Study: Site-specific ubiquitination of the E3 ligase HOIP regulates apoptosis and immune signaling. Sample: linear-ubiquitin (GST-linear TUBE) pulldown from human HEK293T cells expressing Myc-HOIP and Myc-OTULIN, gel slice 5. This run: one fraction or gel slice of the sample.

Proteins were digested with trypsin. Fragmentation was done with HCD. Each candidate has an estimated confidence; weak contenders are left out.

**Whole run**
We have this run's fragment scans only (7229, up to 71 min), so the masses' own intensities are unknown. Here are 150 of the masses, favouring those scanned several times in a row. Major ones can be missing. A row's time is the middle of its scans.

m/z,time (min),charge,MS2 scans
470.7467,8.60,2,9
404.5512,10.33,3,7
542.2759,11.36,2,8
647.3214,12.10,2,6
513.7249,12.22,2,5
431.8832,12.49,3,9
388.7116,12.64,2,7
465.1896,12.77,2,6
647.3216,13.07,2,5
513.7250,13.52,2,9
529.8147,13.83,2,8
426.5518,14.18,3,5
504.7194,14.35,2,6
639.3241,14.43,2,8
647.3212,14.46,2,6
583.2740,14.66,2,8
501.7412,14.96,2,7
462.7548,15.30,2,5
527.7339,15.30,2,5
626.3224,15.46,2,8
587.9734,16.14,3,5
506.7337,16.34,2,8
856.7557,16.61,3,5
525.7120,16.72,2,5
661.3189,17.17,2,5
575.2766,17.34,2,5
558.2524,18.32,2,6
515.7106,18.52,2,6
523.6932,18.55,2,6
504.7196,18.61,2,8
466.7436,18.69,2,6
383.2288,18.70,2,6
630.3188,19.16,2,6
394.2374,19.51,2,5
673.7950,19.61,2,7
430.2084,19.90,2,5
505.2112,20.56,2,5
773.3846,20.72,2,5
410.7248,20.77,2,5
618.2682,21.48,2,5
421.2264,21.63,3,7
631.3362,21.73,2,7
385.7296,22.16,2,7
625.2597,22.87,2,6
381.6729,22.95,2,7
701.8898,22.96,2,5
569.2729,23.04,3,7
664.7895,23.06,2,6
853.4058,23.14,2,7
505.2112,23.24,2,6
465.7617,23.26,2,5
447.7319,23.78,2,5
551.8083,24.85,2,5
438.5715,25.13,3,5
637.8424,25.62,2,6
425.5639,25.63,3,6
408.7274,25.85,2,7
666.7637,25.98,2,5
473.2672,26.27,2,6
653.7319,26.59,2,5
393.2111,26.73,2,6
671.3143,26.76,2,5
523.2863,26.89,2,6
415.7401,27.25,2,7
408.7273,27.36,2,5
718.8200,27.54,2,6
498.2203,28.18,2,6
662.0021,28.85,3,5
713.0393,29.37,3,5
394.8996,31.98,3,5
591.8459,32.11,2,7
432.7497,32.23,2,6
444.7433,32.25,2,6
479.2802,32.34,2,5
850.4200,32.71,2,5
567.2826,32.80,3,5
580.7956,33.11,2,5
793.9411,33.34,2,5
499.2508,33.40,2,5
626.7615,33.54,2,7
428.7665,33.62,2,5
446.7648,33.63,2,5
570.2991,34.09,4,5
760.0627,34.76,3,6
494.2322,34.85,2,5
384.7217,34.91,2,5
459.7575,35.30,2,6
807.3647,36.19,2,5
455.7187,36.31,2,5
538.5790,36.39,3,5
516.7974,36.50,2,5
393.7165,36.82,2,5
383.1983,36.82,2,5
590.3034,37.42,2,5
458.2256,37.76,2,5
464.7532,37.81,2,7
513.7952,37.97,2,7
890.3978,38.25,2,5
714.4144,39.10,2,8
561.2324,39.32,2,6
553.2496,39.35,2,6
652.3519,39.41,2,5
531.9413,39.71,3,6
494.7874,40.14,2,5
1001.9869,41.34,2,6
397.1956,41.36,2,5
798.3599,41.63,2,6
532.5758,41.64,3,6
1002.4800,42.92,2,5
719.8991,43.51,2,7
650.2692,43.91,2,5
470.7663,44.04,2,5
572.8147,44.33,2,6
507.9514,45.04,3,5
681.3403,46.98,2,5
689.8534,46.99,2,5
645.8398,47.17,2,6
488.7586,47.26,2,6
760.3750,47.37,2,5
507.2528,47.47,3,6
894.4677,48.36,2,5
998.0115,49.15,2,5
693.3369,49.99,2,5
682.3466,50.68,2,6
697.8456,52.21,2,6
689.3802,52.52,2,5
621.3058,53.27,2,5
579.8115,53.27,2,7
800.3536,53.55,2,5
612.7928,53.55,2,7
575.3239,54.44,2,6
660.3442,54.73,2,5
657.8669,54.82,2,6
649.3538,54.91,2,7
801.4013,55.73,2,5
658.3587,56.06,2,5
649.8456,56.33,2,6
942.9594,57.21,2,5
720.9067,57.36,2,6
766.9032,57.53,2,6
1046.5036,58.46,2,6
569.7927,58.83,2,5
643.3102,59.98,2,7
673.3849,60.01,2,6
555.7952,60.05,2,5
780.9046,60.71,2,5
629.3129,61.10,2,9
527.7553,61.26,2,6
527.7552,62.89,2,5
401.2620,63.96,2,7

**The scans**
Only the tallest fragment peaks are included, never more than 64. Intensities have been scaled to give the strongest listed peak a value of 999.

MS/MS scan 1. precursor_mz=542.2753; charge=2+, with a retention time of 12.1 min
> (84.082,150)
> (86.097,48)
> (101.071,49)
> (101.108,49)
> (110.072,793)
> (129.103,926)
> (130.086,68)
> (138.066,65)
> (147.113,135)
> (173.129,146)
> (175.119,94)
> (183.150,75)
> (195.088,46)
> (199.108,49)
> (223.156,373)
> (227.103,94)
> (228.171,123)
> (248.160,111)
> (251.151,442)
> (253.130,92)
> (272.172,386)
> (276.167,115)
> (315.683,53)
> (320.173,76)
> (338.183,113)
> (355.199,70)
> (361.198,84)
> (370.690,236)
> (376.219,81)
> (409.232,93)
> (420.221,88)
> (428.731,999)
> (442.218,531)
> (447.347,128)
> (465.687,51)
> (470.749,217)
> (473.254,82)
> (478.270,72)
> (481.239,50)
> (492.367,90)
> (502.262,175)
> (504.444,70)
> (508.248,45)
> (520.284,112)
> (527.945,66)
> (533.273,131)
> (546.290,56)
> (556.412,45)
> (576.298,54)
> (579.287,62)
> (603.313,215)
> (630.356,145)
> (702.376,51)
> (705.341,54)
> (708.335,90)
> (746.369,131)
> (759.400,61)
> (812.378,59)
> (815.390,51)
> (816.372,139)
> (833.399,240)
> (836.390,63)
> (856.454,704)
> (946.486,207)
Annotated peaks: 147.11 y1; 248.16 y2; 376.22 y3; 253.13 y4^2+; 576.30 y5; 705.34 y6; 833.40 y7; 946.49 y8; 251.15 b2; 508.25 b4; 579.29 b5; 708.34 b6; 836.39 b7; 129.10 y1-H2O; 130.09 y1-NH3; 815.39 y7-H2O; 816.37 y7-NH3; 361.20 b3-H2O; 223.16 a2; 533.27 precursor-H2O^2+; 84.08 immonium K-NH3; 86.10 immonium L/I; 101.07 immonium Q; 101.11 immonium K; 110.07 immonium H
Proposed sequence: HLQEAEQTK
Est. probability: 0.99

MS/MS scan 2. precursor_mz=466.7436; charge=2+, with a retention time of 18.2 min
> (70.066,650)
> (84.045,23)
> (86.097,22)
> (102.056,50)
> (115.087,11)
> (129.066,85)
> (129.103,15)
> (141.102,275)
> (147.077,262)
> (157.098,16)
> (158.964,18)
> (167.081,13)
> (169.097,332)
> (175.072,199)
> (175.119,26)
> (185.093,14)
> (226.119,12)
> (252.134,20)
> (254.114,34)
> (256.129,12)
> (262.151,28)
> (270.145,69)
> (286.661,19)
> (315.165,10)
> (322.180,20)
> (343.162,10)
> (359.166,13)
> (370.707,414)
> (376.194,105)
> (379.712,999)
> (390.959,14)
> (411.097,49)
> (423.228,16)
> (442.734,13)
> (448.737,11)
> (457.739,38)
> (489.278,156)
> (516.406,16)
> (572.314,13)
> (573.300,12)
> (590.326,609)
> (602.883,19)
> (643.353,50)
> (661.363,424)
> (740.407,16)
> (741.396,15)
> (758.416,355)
Annotated peaks: 175.12 y1; 489.28 y4; 590.33 y5; 661.36 y6; 758.42 y7; 379.71 y7^2+; 423.23 y8^2+; 175.07 b2; 343.16 b4; 572.31 y5-H2O; 573.30 y5-NH3; 286.66 y5-H2O^2+; 643.35 y6-H2O; 322.18 y6-H2O^2+; 740.41 y7-H2O; 741.40 y7-NH3; 370.71 y7-H2O^2+; 254.11 b3-H2O; 147.08 a2; 315.17 a4; 457.74 precursor-H2O^2+; 141.10 internal PA-CO; 157.10 internal SP-CO; 167.08 internal SP-H2O; 169.10 internal PA; 185.09 internal SP; 252.13 internal PAT-H2O; 256.13 internal SPA; 270.15 internal PAT; 70.07 immonium P
Proposed sequence: SSPATADKR
Est. probability: 0.99

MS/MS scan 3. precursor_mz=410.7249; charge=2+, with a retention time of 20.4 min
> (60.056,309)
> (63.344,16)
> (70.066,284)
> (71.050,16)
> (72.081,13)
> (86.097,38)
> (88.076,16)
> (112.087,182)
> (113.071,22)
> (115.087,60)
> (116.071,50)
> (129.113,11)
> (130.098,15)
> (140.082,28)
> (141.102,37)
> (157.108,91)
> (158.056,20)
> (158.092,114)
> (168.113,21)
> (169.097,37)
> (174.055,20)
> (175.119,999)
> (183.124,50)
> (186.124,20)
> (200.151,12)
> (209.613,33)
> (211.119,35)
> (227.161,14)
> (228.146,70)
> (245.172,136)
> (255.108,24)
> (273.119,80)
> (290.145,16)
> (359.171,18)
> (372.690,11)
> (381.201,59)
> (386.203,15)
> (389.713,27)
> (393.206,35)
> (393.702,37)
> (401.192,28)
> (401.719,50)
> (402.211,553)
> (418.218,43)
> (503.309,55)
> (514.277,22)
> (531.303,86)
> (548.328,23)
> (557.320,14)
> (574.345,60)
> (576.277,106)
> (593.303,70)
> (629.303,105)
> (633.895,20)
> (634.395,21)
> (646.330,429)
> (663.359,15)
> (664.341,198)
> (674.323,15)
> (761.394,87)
Annotated peaks: 175.12 y1; 593.30 y5; 664.34 y6; 228.15 b2; 402.21 b4; 646.33 b6; 157.11 y1-H2O; 158.09 y1-NH3; 576.28 y5-NH3; 211.12 b2-NH3; 629.30 b6-NH3; 129.11 a1; 200.15 a2; 401.72 precursor-H2O^2+; 70.07 immonium P; 112.09 immonium R-NH3
Proposed sequence: RASSPFR
Est. probability: 0.75

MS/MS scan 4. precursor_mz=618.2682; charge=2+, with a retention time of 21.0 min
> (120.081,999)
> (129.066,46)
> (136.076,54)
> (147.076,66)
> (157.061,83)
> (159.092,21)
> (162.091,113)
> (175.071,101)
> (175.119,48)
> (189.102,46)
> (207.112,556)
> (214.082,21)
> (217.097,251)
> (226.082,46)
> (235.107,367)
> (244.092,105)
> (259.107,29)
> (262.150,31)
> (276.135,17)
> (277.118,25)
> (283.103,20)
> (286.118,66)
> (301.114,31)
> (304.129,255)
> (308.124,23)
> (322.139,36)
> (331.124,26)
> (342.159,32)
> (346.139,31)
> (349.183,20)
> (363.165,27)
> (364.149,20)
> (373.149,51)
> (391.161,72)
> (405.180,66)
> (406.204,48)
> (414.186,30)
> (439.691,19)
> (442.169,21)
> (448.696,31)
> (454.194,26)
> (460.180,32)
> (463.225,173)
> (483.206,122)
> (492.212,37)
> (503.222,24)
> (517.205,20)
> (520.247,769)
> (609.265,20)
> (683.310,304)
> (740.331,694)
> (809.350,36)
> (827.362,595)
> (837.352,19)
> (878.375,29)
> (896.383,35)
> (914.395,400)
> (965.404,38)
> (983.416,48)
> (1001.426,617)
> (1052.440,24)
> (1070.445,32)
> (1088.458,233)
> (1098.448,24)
Annotated peaks: 175.12 y1; 262.15 y2; 349.18 y3; 406.20 y4; 463.23 y5; 520.25 y6; 683.31 y7; 342.16 y7^2+; 740.33 y8; 827.36 y9; 414.19 y9^2+; 914.40 y10; 1001.43 y11; 1088.46 y12; 235.11 b2; 322.14 b3; 503.22 y6-NH3; 809.35 y9-H2O; 405.18 y9-H2O^2+; 896.38 y10-H2O; 448.70 y10-H2O^2+; 983.42 y11-H2O; 492.21 y11-H2O^2+; 1070.45 y12-H2O; 217.10 b2-H2O; 304.13 b3-H2O; 391.16 b4-H2O; 207.11 a2; 609.27 precursor-H2O^2+; 147.08 internal SS-CO; 157.06 internal SS-H2O; 175.07 internal SS; 308.12 internal SGY; 120.08 immonium F; 136.08 immonium Y
Proposed sequence: FSSSSGYGGGSSR
Est. probability: 0.99

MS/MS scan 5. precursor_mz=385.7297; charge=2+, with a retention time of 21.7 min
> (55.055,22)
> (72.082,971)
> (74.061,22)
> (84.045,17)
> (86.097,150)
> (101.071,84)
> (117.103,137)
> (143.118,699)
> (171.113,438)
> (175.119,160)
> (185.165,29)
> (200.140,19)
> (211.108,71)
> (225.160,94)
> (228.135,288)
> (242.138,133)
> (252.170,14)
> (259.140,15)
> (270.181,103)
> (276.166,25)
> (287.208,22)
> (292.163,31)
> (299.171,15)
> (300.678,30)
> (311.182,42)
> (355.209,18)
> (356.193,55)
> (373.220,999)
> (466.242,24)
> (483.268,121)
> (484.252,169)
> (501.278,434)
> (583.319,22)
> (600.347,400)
Annotated peaks: 175.12 y1; 276.17 y2; 373.22 y3; 501.28 y4; 600.35 y5; 300.68 y5^2+; 171.11 b2; 270.18 b3; 259.14 y2-NH3; 355.21 y3-H2O; 356.19 y3-NH3; 483.27 y4-H2O; 484.25 y4-NH3; 242.14 y4-H2O^2+; 583.32 y5-NH3; 292.16 y5-NH3^2+; 252.17 b3-H2O; 143.12 a2; 200.14 internal VQ-CO; 228.14 internal VQ; 72.08 immonium V; 74.06 immonium T; 84.05 immonium Q-NH3; 86.10 immonium L/I; 101.07 immonium Q
Proposed sequence: GLVQPTR
Est. probability: 0.99

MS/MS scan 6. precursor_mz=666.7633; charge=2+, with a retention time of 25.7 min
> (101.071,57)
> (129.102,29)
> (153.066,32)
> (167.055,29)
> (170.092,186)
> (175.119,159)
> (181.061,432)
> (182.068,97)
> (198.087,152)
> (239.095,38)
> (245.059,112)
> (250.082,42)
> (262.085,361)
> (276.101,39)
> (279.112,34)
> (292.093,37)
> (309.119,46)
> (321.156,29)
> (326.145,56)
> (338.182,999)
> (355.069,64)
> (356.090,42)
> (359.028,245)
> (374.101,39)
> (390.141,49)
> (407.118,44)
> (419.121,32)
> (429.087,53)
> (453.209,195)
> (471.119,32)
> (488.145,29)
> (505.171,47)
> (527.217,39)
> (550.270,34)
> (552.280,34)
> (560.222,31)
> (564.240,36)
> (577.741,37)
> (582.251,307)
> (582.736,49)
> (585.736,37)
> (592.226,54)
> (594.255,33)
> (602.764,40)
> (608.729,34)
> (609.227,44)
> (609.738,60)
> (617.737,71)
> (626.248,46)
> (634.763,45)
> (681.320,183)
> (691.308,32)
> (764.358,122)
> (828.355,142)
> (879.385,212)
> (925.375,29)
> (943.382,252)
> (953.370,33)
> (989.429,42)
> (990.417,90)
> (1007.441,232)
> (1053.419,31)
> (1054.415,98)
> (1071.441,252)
Annotated peaks: 175.12 y1; 338.18 y2; 453.21 y3; 582.25 y4; 681.32 y5; 828.36 y6; 943.38 y7; 1071.44 y8; 609.74 y9^2+; 262.09 b2; 390.14 b3; 505.17 b4; 321.16 y2-NH3; 564.24 y4-H2O; 764.36 y6-CH4SO; 879.39 y7-CH4SO; 925.38 y7-H2O; 1007.44 y8-CH4SO; 1054.42 y8-NH3; 527.22 y8-H2O^2+; 577.74 y9-CH4SO^2+; 198.09 b2-CH4SO; 245.06 b2-NH3; 326.15 b3-CH4SO; 488.15 b4-NH3; 634.76 precursor-CH4SO^2+; 276.10 internal M[Oxidation]Q; 101.07 immonium Q
Proposed sequence: NM[Oxidation]QDM[Oxidation]VEDYR
Est. probability: 0.99

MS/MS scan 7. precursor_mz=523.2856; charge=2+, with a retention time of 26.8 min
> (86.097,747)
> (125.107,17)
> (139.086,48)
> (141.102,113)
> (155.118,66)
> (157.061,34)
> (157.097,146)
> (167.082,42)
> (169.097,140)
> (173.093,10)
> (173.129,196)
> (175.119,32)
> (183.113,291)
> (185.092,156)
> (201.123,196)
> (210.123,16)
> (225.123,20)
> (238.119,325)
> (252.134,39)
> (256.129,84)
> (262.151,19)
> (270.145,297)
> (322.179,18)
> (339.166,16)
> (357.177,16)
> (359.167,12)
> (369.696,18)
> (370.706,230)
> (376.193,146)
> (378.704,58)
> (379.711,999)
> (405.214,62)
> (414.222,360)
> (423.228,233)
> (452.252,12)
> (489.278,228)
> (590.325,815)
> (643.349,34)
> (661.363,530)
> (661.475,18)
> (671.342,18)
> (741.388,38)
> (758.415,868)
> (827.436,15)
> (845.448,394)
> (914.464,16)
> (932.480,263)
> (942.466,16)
Annotated peaks: 175.12 y1; 262.15 y2; 376.19 y3; 489.28 y4; 590.33 y5; 661.36 y6; 758.42 y7; 379.71 y7^2+; 845.45 y8; 423.23 y8^2+; 932.48 y9; 201.12 b2; 359.17 y3-NH3; 643.35 y6-H2O; 322.18 y6-H2O^2+; 741.39 y7-NH3; 370.71 y7-H2O^2+; 827.44 y8-H2O; 414.22 y8-H2O^2+; 914.46 y9-H2O; 183.11 b2-H2O; 270.15 b3-H2O; 173.13 a2; 141.10 internal PA-CO; 157.10 internal SP-CO; 167.08 internal SP-H2O; 169.10 internal PA; 173.09 internal AT; 185.09 internal SP; 238.12 internal SPA-H2O; 256.13 internal SPA; 357.18 internal SPAT; 86.10 immonium L/I
Proposed sequence: LSSPATLNSR
Est. probability: 0.99

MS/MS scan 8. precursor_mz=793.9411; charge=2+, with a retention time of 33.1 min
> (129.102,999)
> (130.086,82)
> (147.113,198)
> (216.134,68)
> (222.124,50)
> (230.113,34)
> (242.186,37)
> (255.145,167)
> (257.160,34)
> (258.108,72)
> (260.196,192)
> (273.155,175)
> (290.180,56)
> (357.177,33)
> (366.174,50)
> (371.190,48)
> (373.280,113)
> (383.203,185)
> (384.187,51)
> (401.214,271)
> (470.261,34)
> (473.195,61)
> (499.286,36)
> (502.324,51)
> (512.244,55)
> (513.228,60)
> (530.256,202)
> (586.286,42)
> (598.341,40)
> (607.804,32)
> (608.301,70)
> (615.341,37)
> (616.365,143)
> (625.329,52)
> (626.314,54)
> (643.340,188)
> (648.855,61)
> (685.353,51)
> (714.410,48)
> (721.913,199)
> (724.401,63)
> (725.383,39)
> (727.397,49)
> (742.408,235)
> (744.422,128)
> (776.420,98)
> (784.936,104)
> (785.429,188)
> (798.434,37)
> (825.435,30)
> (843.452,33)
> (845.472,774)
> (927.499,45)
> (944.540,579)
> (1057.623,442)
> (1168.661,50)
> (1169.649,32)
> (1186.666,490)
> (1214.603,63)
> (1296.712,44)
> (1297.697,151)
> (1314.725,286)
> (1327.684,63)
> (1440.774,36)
Annotated peaks: 147.11 y1; 260.20 y2; 744.42 y6; 845.47 y7; 742.41 b6; 843.45 b7; 1327.68 b11; 1440.77 b12; 129.10 y1-H2O; 130.09 y1-NH3; 242.19 y2-H2O; 727.40 y6-NH3; 724.40 b6-H2O; 725.38 b6-NH3; 470.26 b8-NH3^2+; 714.41 a6; 784.94 precursor-H2O^2+; 785.43 precursor-NH3^2+; 357.18 internal LEN
Proposed sequence: KENKELTLENQIK
Est. probability: 0.90

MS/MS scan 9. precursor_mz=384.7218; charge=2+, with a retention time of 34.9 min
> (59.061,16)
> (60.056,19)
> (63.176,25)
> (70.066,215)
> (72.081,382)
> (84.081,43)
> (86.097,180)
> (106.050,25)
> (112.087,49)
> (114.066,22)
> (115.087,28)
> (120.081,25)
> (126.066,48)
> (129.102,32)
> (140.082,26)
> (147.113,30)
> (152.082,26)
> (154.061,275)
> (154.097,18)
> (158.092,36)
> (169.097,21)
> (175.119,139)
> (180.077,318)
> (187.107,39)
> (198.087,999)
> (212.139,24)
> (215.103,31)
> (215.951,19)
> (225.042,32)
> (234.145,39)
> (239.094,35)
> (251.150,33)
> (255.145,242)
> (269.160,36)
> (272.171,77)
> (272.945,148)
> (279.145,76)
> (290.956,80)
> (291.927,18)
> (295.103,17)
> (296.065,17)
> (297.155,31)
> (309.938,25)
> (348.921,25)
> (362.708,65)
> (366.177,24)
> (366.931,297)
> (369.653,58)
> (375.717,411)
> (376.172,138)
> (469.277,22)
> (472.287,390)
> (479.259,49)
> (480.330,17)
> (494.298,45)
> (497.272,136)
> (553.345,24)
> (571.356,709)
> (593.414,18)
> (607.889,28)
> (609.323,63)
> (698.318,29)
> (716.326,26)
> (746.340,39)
Annotated peaks: 175.12 y1; 272.17 y2; 472.29 y4; 169.10 b2; 297.16 b3; 497.27 b5; 158.09 y1-NH3; 255.15 y2-NH3; 279.15 b3-H2O; 366.18 b4-H2O; 479.26 b5-H2O; 269.16 a3; 469.28 a5; 375.72 precursor-H2O^2+; 70.07 immonium P; 86.10 immonium L/I; 112.09 immonium R-NH3
Proposed sequence: APQSIPR
Est. probability: 0.60

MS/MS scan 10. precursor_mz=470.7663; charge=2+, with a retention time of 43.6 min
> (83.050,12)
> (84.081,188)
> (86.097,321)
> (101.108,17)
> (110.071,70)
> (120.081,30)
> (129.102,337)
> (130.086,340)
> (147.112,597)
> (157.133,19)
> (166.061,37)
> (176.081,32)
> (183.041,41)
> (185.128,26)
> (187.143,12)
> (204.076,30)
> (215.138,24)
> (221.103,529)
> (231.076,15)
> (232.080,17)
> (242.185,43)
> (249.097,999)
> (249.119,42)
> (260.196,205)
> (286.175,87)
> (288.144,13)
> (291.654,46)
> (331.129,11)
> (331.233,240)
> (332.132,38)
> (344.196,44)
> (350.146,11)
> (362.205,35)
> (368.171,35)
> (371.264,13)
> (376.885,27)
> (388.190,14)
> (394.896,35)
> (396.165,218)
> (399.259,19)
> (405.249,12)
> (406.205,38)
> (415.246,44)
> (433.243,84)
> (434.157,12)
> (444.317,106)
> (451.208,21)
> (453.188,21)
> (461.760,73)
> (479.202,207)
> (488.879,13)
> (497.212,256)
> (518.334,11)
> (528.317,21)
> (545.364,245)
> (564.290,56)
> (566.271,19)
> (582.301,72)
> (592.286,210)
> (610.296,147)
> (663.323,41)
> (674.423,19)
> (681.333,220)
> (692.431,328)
Annotated peaks: 147.11 y1; 260.20 y2; 331.23 y3; 444.32 y4; 545.36 y5; 692.43 y6; 415.25 y7^2+; 249.10 b2; 396.17 b3; 497.21 b4; 610.30 b5; 681.33 b6; 129.10 y1-H2O; 130.09 y1-NH3; 242.19 y2-H2O; 674.42 y6-H2O; 479.20 b4-H2O; 592.29 b5-H2O; 663.32 b6-H2O; 221.10 a2; 368.17 a3; 582.30 a5; 461.76 precursor-H2O^2+; 157.13 internal IA-CO; 185.13 internal IA; 187.14 internal TI-CO; 215.14 internal TI; 286.18 internal TIA; 344.20 internal FTI-H2O; 362.21 internal FTI; 399.26 internal TIAL; 433.24 internal FTIA; 84.08 immonium K-NH3; 86.10 immonium L/I; 101.11 immonium K; 110.07 immonium H; 120.08 immonium F
Proposed sequence: [Gln->pyro-Glu]-QHFTIALK
Est. probability: 0.99

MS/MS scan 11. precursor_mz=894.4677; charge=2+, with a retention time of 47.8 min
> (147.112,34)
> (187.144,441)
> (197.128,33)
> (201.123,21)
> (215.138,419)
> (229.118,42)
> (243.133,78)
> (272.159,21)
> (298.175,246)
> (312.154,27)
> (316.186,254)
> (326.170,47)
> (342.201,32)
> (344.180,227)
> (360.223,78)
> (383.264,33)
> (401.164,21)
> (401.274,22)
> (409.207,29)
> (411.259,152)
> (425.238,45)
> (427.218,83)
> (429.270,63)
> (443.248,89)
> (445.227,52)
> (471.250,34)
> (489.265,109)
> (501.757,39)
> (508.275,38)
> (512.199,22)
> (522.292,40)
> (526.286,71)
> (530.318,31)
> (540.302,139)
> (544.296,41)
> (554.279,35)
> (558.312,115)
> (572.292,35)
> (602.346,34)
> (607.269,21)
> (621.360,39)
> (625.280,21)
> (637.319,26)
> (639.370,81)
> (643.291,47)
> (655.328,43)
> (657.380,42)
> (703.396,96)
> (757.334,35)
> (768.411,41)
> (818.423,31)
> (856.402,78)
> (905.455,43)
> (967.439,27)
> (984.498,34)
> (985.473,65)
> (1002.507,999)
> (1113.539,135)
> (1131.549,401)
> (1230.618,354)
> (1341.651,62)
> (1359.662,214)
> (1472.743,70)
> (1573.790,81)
Annotated peaks: 147.11 y1; 360.22 y3; 489.27 y4; 602.35 y5; 703.40 y6; 818.42 y7; 905.46 y8; 1002.51 y9; 501.76 y9^2+; 1131.55 y10; 1230.62 y11; 1359.66 y12; 1472.74 y13; 1573.79 y14; 215.14 b2; 316.19 b3; 429.27 b4; 558.31 b5; 657.38 b6; 471.25 y4-H2O; 984.50 y9-H2O; 985.47 y9-NH3; 1113.54 y10-H2O; 1341.65 y12-H2O; 197.13 b2-H2O; 298.18 b3-H2O; 411.26 b4-H2O; 540.30 b5-H2O; 639.37 b6-H2O; 768.41 b7-H2O; 187.14 a2; 401.27 a4; 530.32 a5; 201.12 internal EV-CO; 229.12 internal EV; 243.13 internal LE; 326.17 internal VEP; 342.20 internal LEV; 344.18 internal TLE; 401.16 internal PSDT; 443.25 internal TLEV; 643.29 internal PSDTIE
Proposed sequence: TITLEVEPSDTIENVK
Est. probability: 0.99

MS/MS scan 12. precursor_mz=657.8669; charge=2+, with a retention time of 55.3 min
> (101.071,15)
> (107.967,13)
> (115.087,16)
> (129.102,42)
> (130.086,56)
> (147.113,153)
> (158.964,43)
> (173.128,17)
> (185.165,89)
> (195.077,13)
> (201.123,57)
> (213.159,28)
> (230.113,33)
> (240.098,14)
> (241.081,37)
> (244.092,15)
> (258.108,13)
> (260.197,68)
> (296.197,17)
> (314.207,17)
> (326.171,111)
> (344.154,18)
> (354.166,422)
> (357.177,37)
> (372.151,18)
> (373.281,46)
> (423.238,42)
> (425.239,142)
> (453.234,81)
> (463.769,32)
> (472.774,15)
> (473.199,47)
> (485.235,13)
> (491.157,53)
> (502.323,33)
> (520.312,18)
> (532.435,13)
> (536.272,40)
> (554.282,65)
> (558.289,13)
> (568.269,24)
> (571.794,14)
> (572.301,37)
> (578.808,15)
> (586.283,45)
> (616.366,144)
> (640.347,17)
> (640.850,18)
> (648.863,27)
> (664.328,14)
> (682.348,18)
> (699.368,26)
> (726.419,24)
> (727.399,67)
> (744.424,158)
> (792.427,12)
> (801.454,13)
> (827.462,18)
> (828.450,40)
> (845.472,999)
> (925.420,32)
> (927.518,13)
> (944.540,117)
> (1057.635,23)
Annotated peaks: 147.11 y1; 260.20 y2; 373.28 y3; 502.32 y4; 616.37 y5; 744.42 y6; 845.47 y7; 423.24 y7^2+; 944.54 y8; 472.77 y8^2+; 258.11 b2; 699.37 b6; 129.10 y1-H2O; 130.09 y1-NH3; 726.42 y6-H2O; 727.40 y6-NH3; 827.46 y7-H2O; 828.45 y7-NH3; 927.52 y8-NH3; 463.77 y8-H2O^2+; 520.31 y9-H2O^2+; 240.10 b2-H2O; 241.08 b2-NH3; 354.17 b3-NH3; 453.23 b4-NH3; 554.28 b5-NH3; 925.42 b8-NH3; 101.07 a1; 230.11 a2; 648.86 precursor-H2O^2+; 173.13 internal VT-CO; 185.17 internal LV-CO; 201.12 internal VT; 213.16 internal LV; 244.09 internal NE; 296.20 internal LVT-H2O; 314.21 internal LVT; 344.15 internal TQN; 357.18 internal NEL; 372.15 internal QNE; 473.20 internal TQNE; 485.24 internal QNEL
Proposed sequence: QELVTQNELLK
Est. probability: 0.99

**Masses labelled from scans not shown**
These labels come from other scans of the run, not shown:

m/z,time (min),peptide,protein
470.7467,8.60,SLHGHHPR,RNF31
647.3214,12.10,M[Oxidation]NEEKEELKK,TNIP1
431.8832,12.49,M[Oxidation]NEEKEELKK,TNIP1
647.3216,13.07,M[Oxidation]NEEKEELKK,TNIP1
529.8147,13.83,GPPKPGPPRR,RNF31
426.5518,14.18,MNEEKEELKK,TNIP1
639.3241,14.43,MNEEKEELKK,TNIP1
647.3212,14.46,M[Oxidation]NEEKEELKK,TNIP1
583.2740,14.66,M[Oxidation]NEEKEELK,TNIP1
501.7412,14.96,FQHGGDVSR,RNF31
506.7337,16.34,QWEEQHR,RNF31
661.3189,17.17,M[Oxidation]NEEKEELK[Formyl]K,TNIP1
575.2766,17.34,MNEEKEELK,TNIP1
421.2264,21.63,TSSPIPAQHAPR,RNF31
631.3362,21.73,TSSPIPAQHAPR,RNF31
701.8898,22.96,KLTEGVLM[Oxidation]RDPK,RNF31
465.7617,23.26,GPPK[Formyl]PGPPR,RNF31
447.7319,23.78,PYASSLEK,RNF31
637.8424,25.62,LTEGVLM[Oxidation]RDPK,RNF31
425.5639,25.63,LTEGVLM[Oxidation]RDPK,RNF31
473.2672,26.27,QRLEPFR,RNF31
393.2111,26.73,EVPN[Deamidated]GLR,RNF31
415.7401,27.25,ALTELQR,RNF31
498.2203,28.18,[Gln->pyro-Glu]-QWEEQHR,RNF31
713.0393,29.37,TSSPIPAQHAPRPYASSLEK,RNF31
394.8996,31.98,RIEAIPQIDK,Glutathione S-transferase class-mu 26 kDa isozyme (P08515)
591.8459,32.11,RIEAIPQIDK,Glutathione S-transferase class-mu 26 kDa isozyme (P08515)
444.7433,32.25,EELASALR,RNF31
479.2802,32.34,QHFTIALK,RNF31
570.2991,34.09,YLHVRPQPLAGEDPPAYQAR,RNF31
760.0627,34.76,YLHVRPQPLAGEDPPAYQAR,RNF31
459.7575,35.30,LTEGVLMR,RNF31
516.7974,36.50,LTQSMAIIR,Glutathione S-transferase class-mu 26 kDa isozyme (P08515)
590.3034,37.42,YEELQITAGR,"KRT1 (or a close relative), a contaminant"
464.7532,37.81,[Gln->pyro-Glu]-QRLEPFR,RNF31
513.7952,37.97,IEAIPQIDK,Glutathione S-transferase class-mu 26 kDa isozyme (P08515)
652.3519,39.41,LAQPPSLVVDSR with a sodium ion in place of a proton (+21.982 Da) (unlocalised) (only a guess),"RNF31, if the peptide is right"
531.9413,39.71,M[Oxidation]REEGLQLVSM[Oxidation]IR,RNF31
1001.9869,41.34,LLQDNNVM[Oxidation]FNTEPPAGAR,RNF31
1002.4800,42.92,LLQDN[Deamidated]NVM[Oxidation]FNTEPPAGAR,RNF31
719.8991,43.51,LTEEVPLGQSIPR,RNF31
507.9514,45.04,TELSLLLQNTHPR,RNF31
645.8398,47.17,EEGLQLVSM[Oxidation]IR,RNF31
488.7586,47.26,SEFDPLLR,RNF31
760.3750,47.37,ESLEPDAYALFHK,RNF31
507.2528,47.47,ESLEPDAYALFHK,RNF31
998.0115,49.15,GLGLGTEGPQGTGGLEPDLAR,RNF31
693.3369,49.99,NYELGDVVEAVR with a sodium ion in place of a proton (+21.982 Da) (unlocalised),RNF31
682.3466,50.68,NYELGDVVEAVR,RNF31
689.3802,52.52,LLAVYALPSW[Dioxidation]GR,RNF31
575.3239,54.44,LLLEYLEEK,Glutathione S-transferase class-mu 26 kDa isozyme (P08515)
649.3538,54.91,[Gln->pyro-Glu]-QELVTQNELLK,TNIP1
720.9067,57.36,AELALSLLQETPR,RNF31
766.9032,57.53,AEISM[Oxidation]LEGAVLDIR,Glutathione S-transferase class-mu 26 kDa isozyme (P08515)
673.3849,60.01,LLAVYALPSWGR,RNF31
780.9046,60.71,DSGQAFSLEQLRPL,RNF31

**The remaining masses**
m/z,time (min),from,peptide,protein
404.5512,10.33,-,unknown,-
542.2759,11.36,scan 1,HLQEAEQTK,IPO9
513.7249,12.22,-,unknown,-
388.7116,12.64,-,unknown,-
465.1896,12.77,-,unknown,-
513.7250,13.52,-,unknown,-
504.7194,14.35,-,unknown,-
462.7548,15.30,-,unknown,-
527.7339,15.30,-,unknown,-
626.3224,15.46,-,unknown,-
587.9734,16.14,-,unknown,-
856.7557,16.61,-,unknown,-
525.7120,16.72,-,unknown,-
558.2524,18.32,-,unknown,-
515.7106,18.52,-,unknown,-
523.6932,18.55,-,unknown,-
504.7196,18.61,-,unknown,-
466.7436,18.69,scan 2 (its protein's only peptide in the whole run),SSPATADKR,SHROOM3 (rests on one peptide)
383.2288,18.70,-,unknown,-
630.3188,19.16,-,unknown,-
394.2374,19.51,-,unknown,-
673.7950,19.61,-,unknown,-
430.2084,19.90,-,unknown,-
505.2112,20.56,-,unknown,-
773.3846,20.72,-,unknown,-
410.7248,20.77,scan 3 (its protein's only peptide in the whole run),RASSPFR (uncertain),"NOLC1, if the peptide is right (rests on one peptide)"
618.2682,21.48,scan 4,FSSSSGYGGGSSR,"KRT9 (or a close relative), a contaminant"
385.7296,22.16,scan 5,GLVQPTR,Glutathione S-transferase class-mu 26 kDa isozyme (P08515)
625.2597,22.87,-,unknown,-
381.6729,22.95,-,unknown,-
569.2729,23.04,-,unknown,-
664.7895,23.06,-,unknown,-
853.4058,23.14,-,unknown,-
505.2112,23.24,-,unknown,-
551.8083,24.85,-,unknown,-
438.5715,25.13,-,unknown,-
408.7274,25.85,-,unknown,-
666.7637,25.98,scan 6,NM[Oxidation]QDM[Oxidation]VEDYR,"KRT1 (or a close relative), a contaminant"
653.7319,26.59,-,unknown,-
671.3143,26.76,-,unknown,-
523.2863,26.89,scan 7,LSSPATLNSR,"Trypsin (P00761) of Sus scrofa, a contaminant"
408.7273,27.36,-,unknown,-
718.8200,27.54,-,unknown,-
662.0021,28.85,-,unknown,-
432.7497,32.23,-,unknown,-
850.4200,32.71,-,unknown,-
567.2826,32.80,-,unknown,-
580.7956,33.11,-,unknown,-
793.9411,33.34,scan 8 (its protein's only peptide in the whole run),KENKELTLENQIK,JMJD1C (rests on one peptide)
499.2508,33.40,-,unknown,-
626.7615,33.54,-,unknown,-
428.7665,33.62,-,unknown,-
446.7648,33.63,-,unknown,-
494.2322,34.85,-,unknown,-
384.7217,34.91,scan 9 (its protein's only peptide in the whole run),APQSIPR (uncertain),"ATG9A, if the peptide is right (rests on one peptide)"
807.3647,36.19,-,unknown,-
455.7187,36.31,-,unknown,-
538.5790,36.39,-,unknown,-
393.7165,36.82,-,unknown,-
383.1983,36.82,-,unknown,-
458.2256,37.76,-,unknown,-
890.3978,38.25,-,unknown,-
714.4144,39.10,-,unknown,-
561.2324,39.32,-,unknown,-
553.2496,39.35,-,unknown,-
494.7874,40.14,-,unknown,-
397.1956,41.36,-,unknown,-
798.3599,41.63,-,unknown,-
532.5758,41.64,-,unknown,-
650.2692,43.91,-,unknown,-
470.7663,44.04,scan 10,[Gln->pyro-Glu]-QHFTIALK,RNF31
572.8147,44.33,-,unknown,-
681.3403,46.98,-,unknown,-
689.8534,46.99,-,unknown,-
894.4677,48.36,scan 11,TITLEVEPSDTIENVK,UBC (or a close relative)
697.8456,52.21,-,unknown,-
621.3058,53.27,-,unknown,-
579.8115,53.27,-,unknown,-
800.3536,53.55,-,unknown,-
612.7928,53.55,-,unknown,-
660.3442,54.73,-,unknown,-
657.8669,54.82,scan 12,QELVTQNELLK,TNIP1
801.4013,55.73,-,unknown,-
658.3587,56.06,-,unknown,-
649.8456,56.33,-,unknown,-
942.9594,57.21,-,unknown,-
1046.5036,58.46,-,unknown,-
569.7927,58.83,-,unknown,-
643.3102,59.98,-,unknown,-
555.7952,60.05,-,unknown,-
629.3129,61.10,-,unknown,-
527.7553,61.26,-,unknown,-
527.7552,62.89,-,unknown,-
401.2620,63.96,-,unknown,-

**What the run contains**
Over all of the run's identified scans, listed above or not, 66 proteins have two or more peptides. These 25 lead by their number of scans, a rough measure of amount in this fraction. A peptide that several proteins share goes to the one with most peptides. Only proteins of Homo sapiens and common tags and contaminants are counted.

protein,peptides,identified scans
"E3 ubiquitin-protein ligase RNF31 (RNF31, Q96EP0)",99,806
"TNFAIP3-interacting protein 1 (TNIP1, Q15025)",11,264
"Trypsin (P00761, Sus scrofa), a common contaminant",11,225
"Glutathione S-transferase class-mu 26 kDa isozyme (P08515, Schistosoma japonicum)",28,164
"Polyubiquitin-C (UBC, P0CG48) (or a close relative)",10,111
"Keratin, type II cytoskeletal 1 (KRT1, P04264), a common contaminant",30,108
"Keratin, type I cytoskeletal 9 (KRT9, P35527), a common contaminant",17,72
"Keratin, type II cytoskeletal 2 epidermal (KRT2, P35908), a common contaminant",24,54
"Keratin, type I cytoskeletal 10 (KRT10, P13645), a common contaminant",19,52
"ATP-citrate synthase (ACLY, P53396)",21,30
"Poly [ADP-ribose] polymerase 1 (PARP1, P09874)",20,29
"DNA damage-binding protein 1 (DDB1, Q16531)",17,28
"Matrin-3 (MATR3, P43243)",14,25
"Leucine--tRNA ligase, cytoplasmic (LARS1, Q9P2J5)",19,24
"Heat shock 70 kDa protein 1A (HSPA1A, P0DMV8)",15,19
"Exosome complex exonuclease RRP44 (DIS3, Q9Y2L1)",15,19
"Keratin, type I cytoskeletal 16 (KRT16, P08779) (or a close relative), a common contaminant",7,18
"Heterogeneous nuclear ribonucleoprotein U (HNRNPU, Q00839)",12,17
"DNA polymerase delta catalytic subunit (POLD1, P28340)",14,16
"Serrate RNA effector molecule homolog (SRRT, Q9BXP5)",13,14
"Cullin-associated NEDD8-dissociated protein 1 (CAND1, Q86VP6)",11,14
"Ubiquitin thioesterase otulin (OTULIN, Q96BN8)",9,14
"Cytochrome c (CYCS, P62894, Bos taurus), a common contaminant",5,12
"TRPM8 channel-associated factor 1 (TCAF1, Q9Y4C2)",10,11
"Hornerin (HRNR, Q86YZ3), a common contaminant",5,10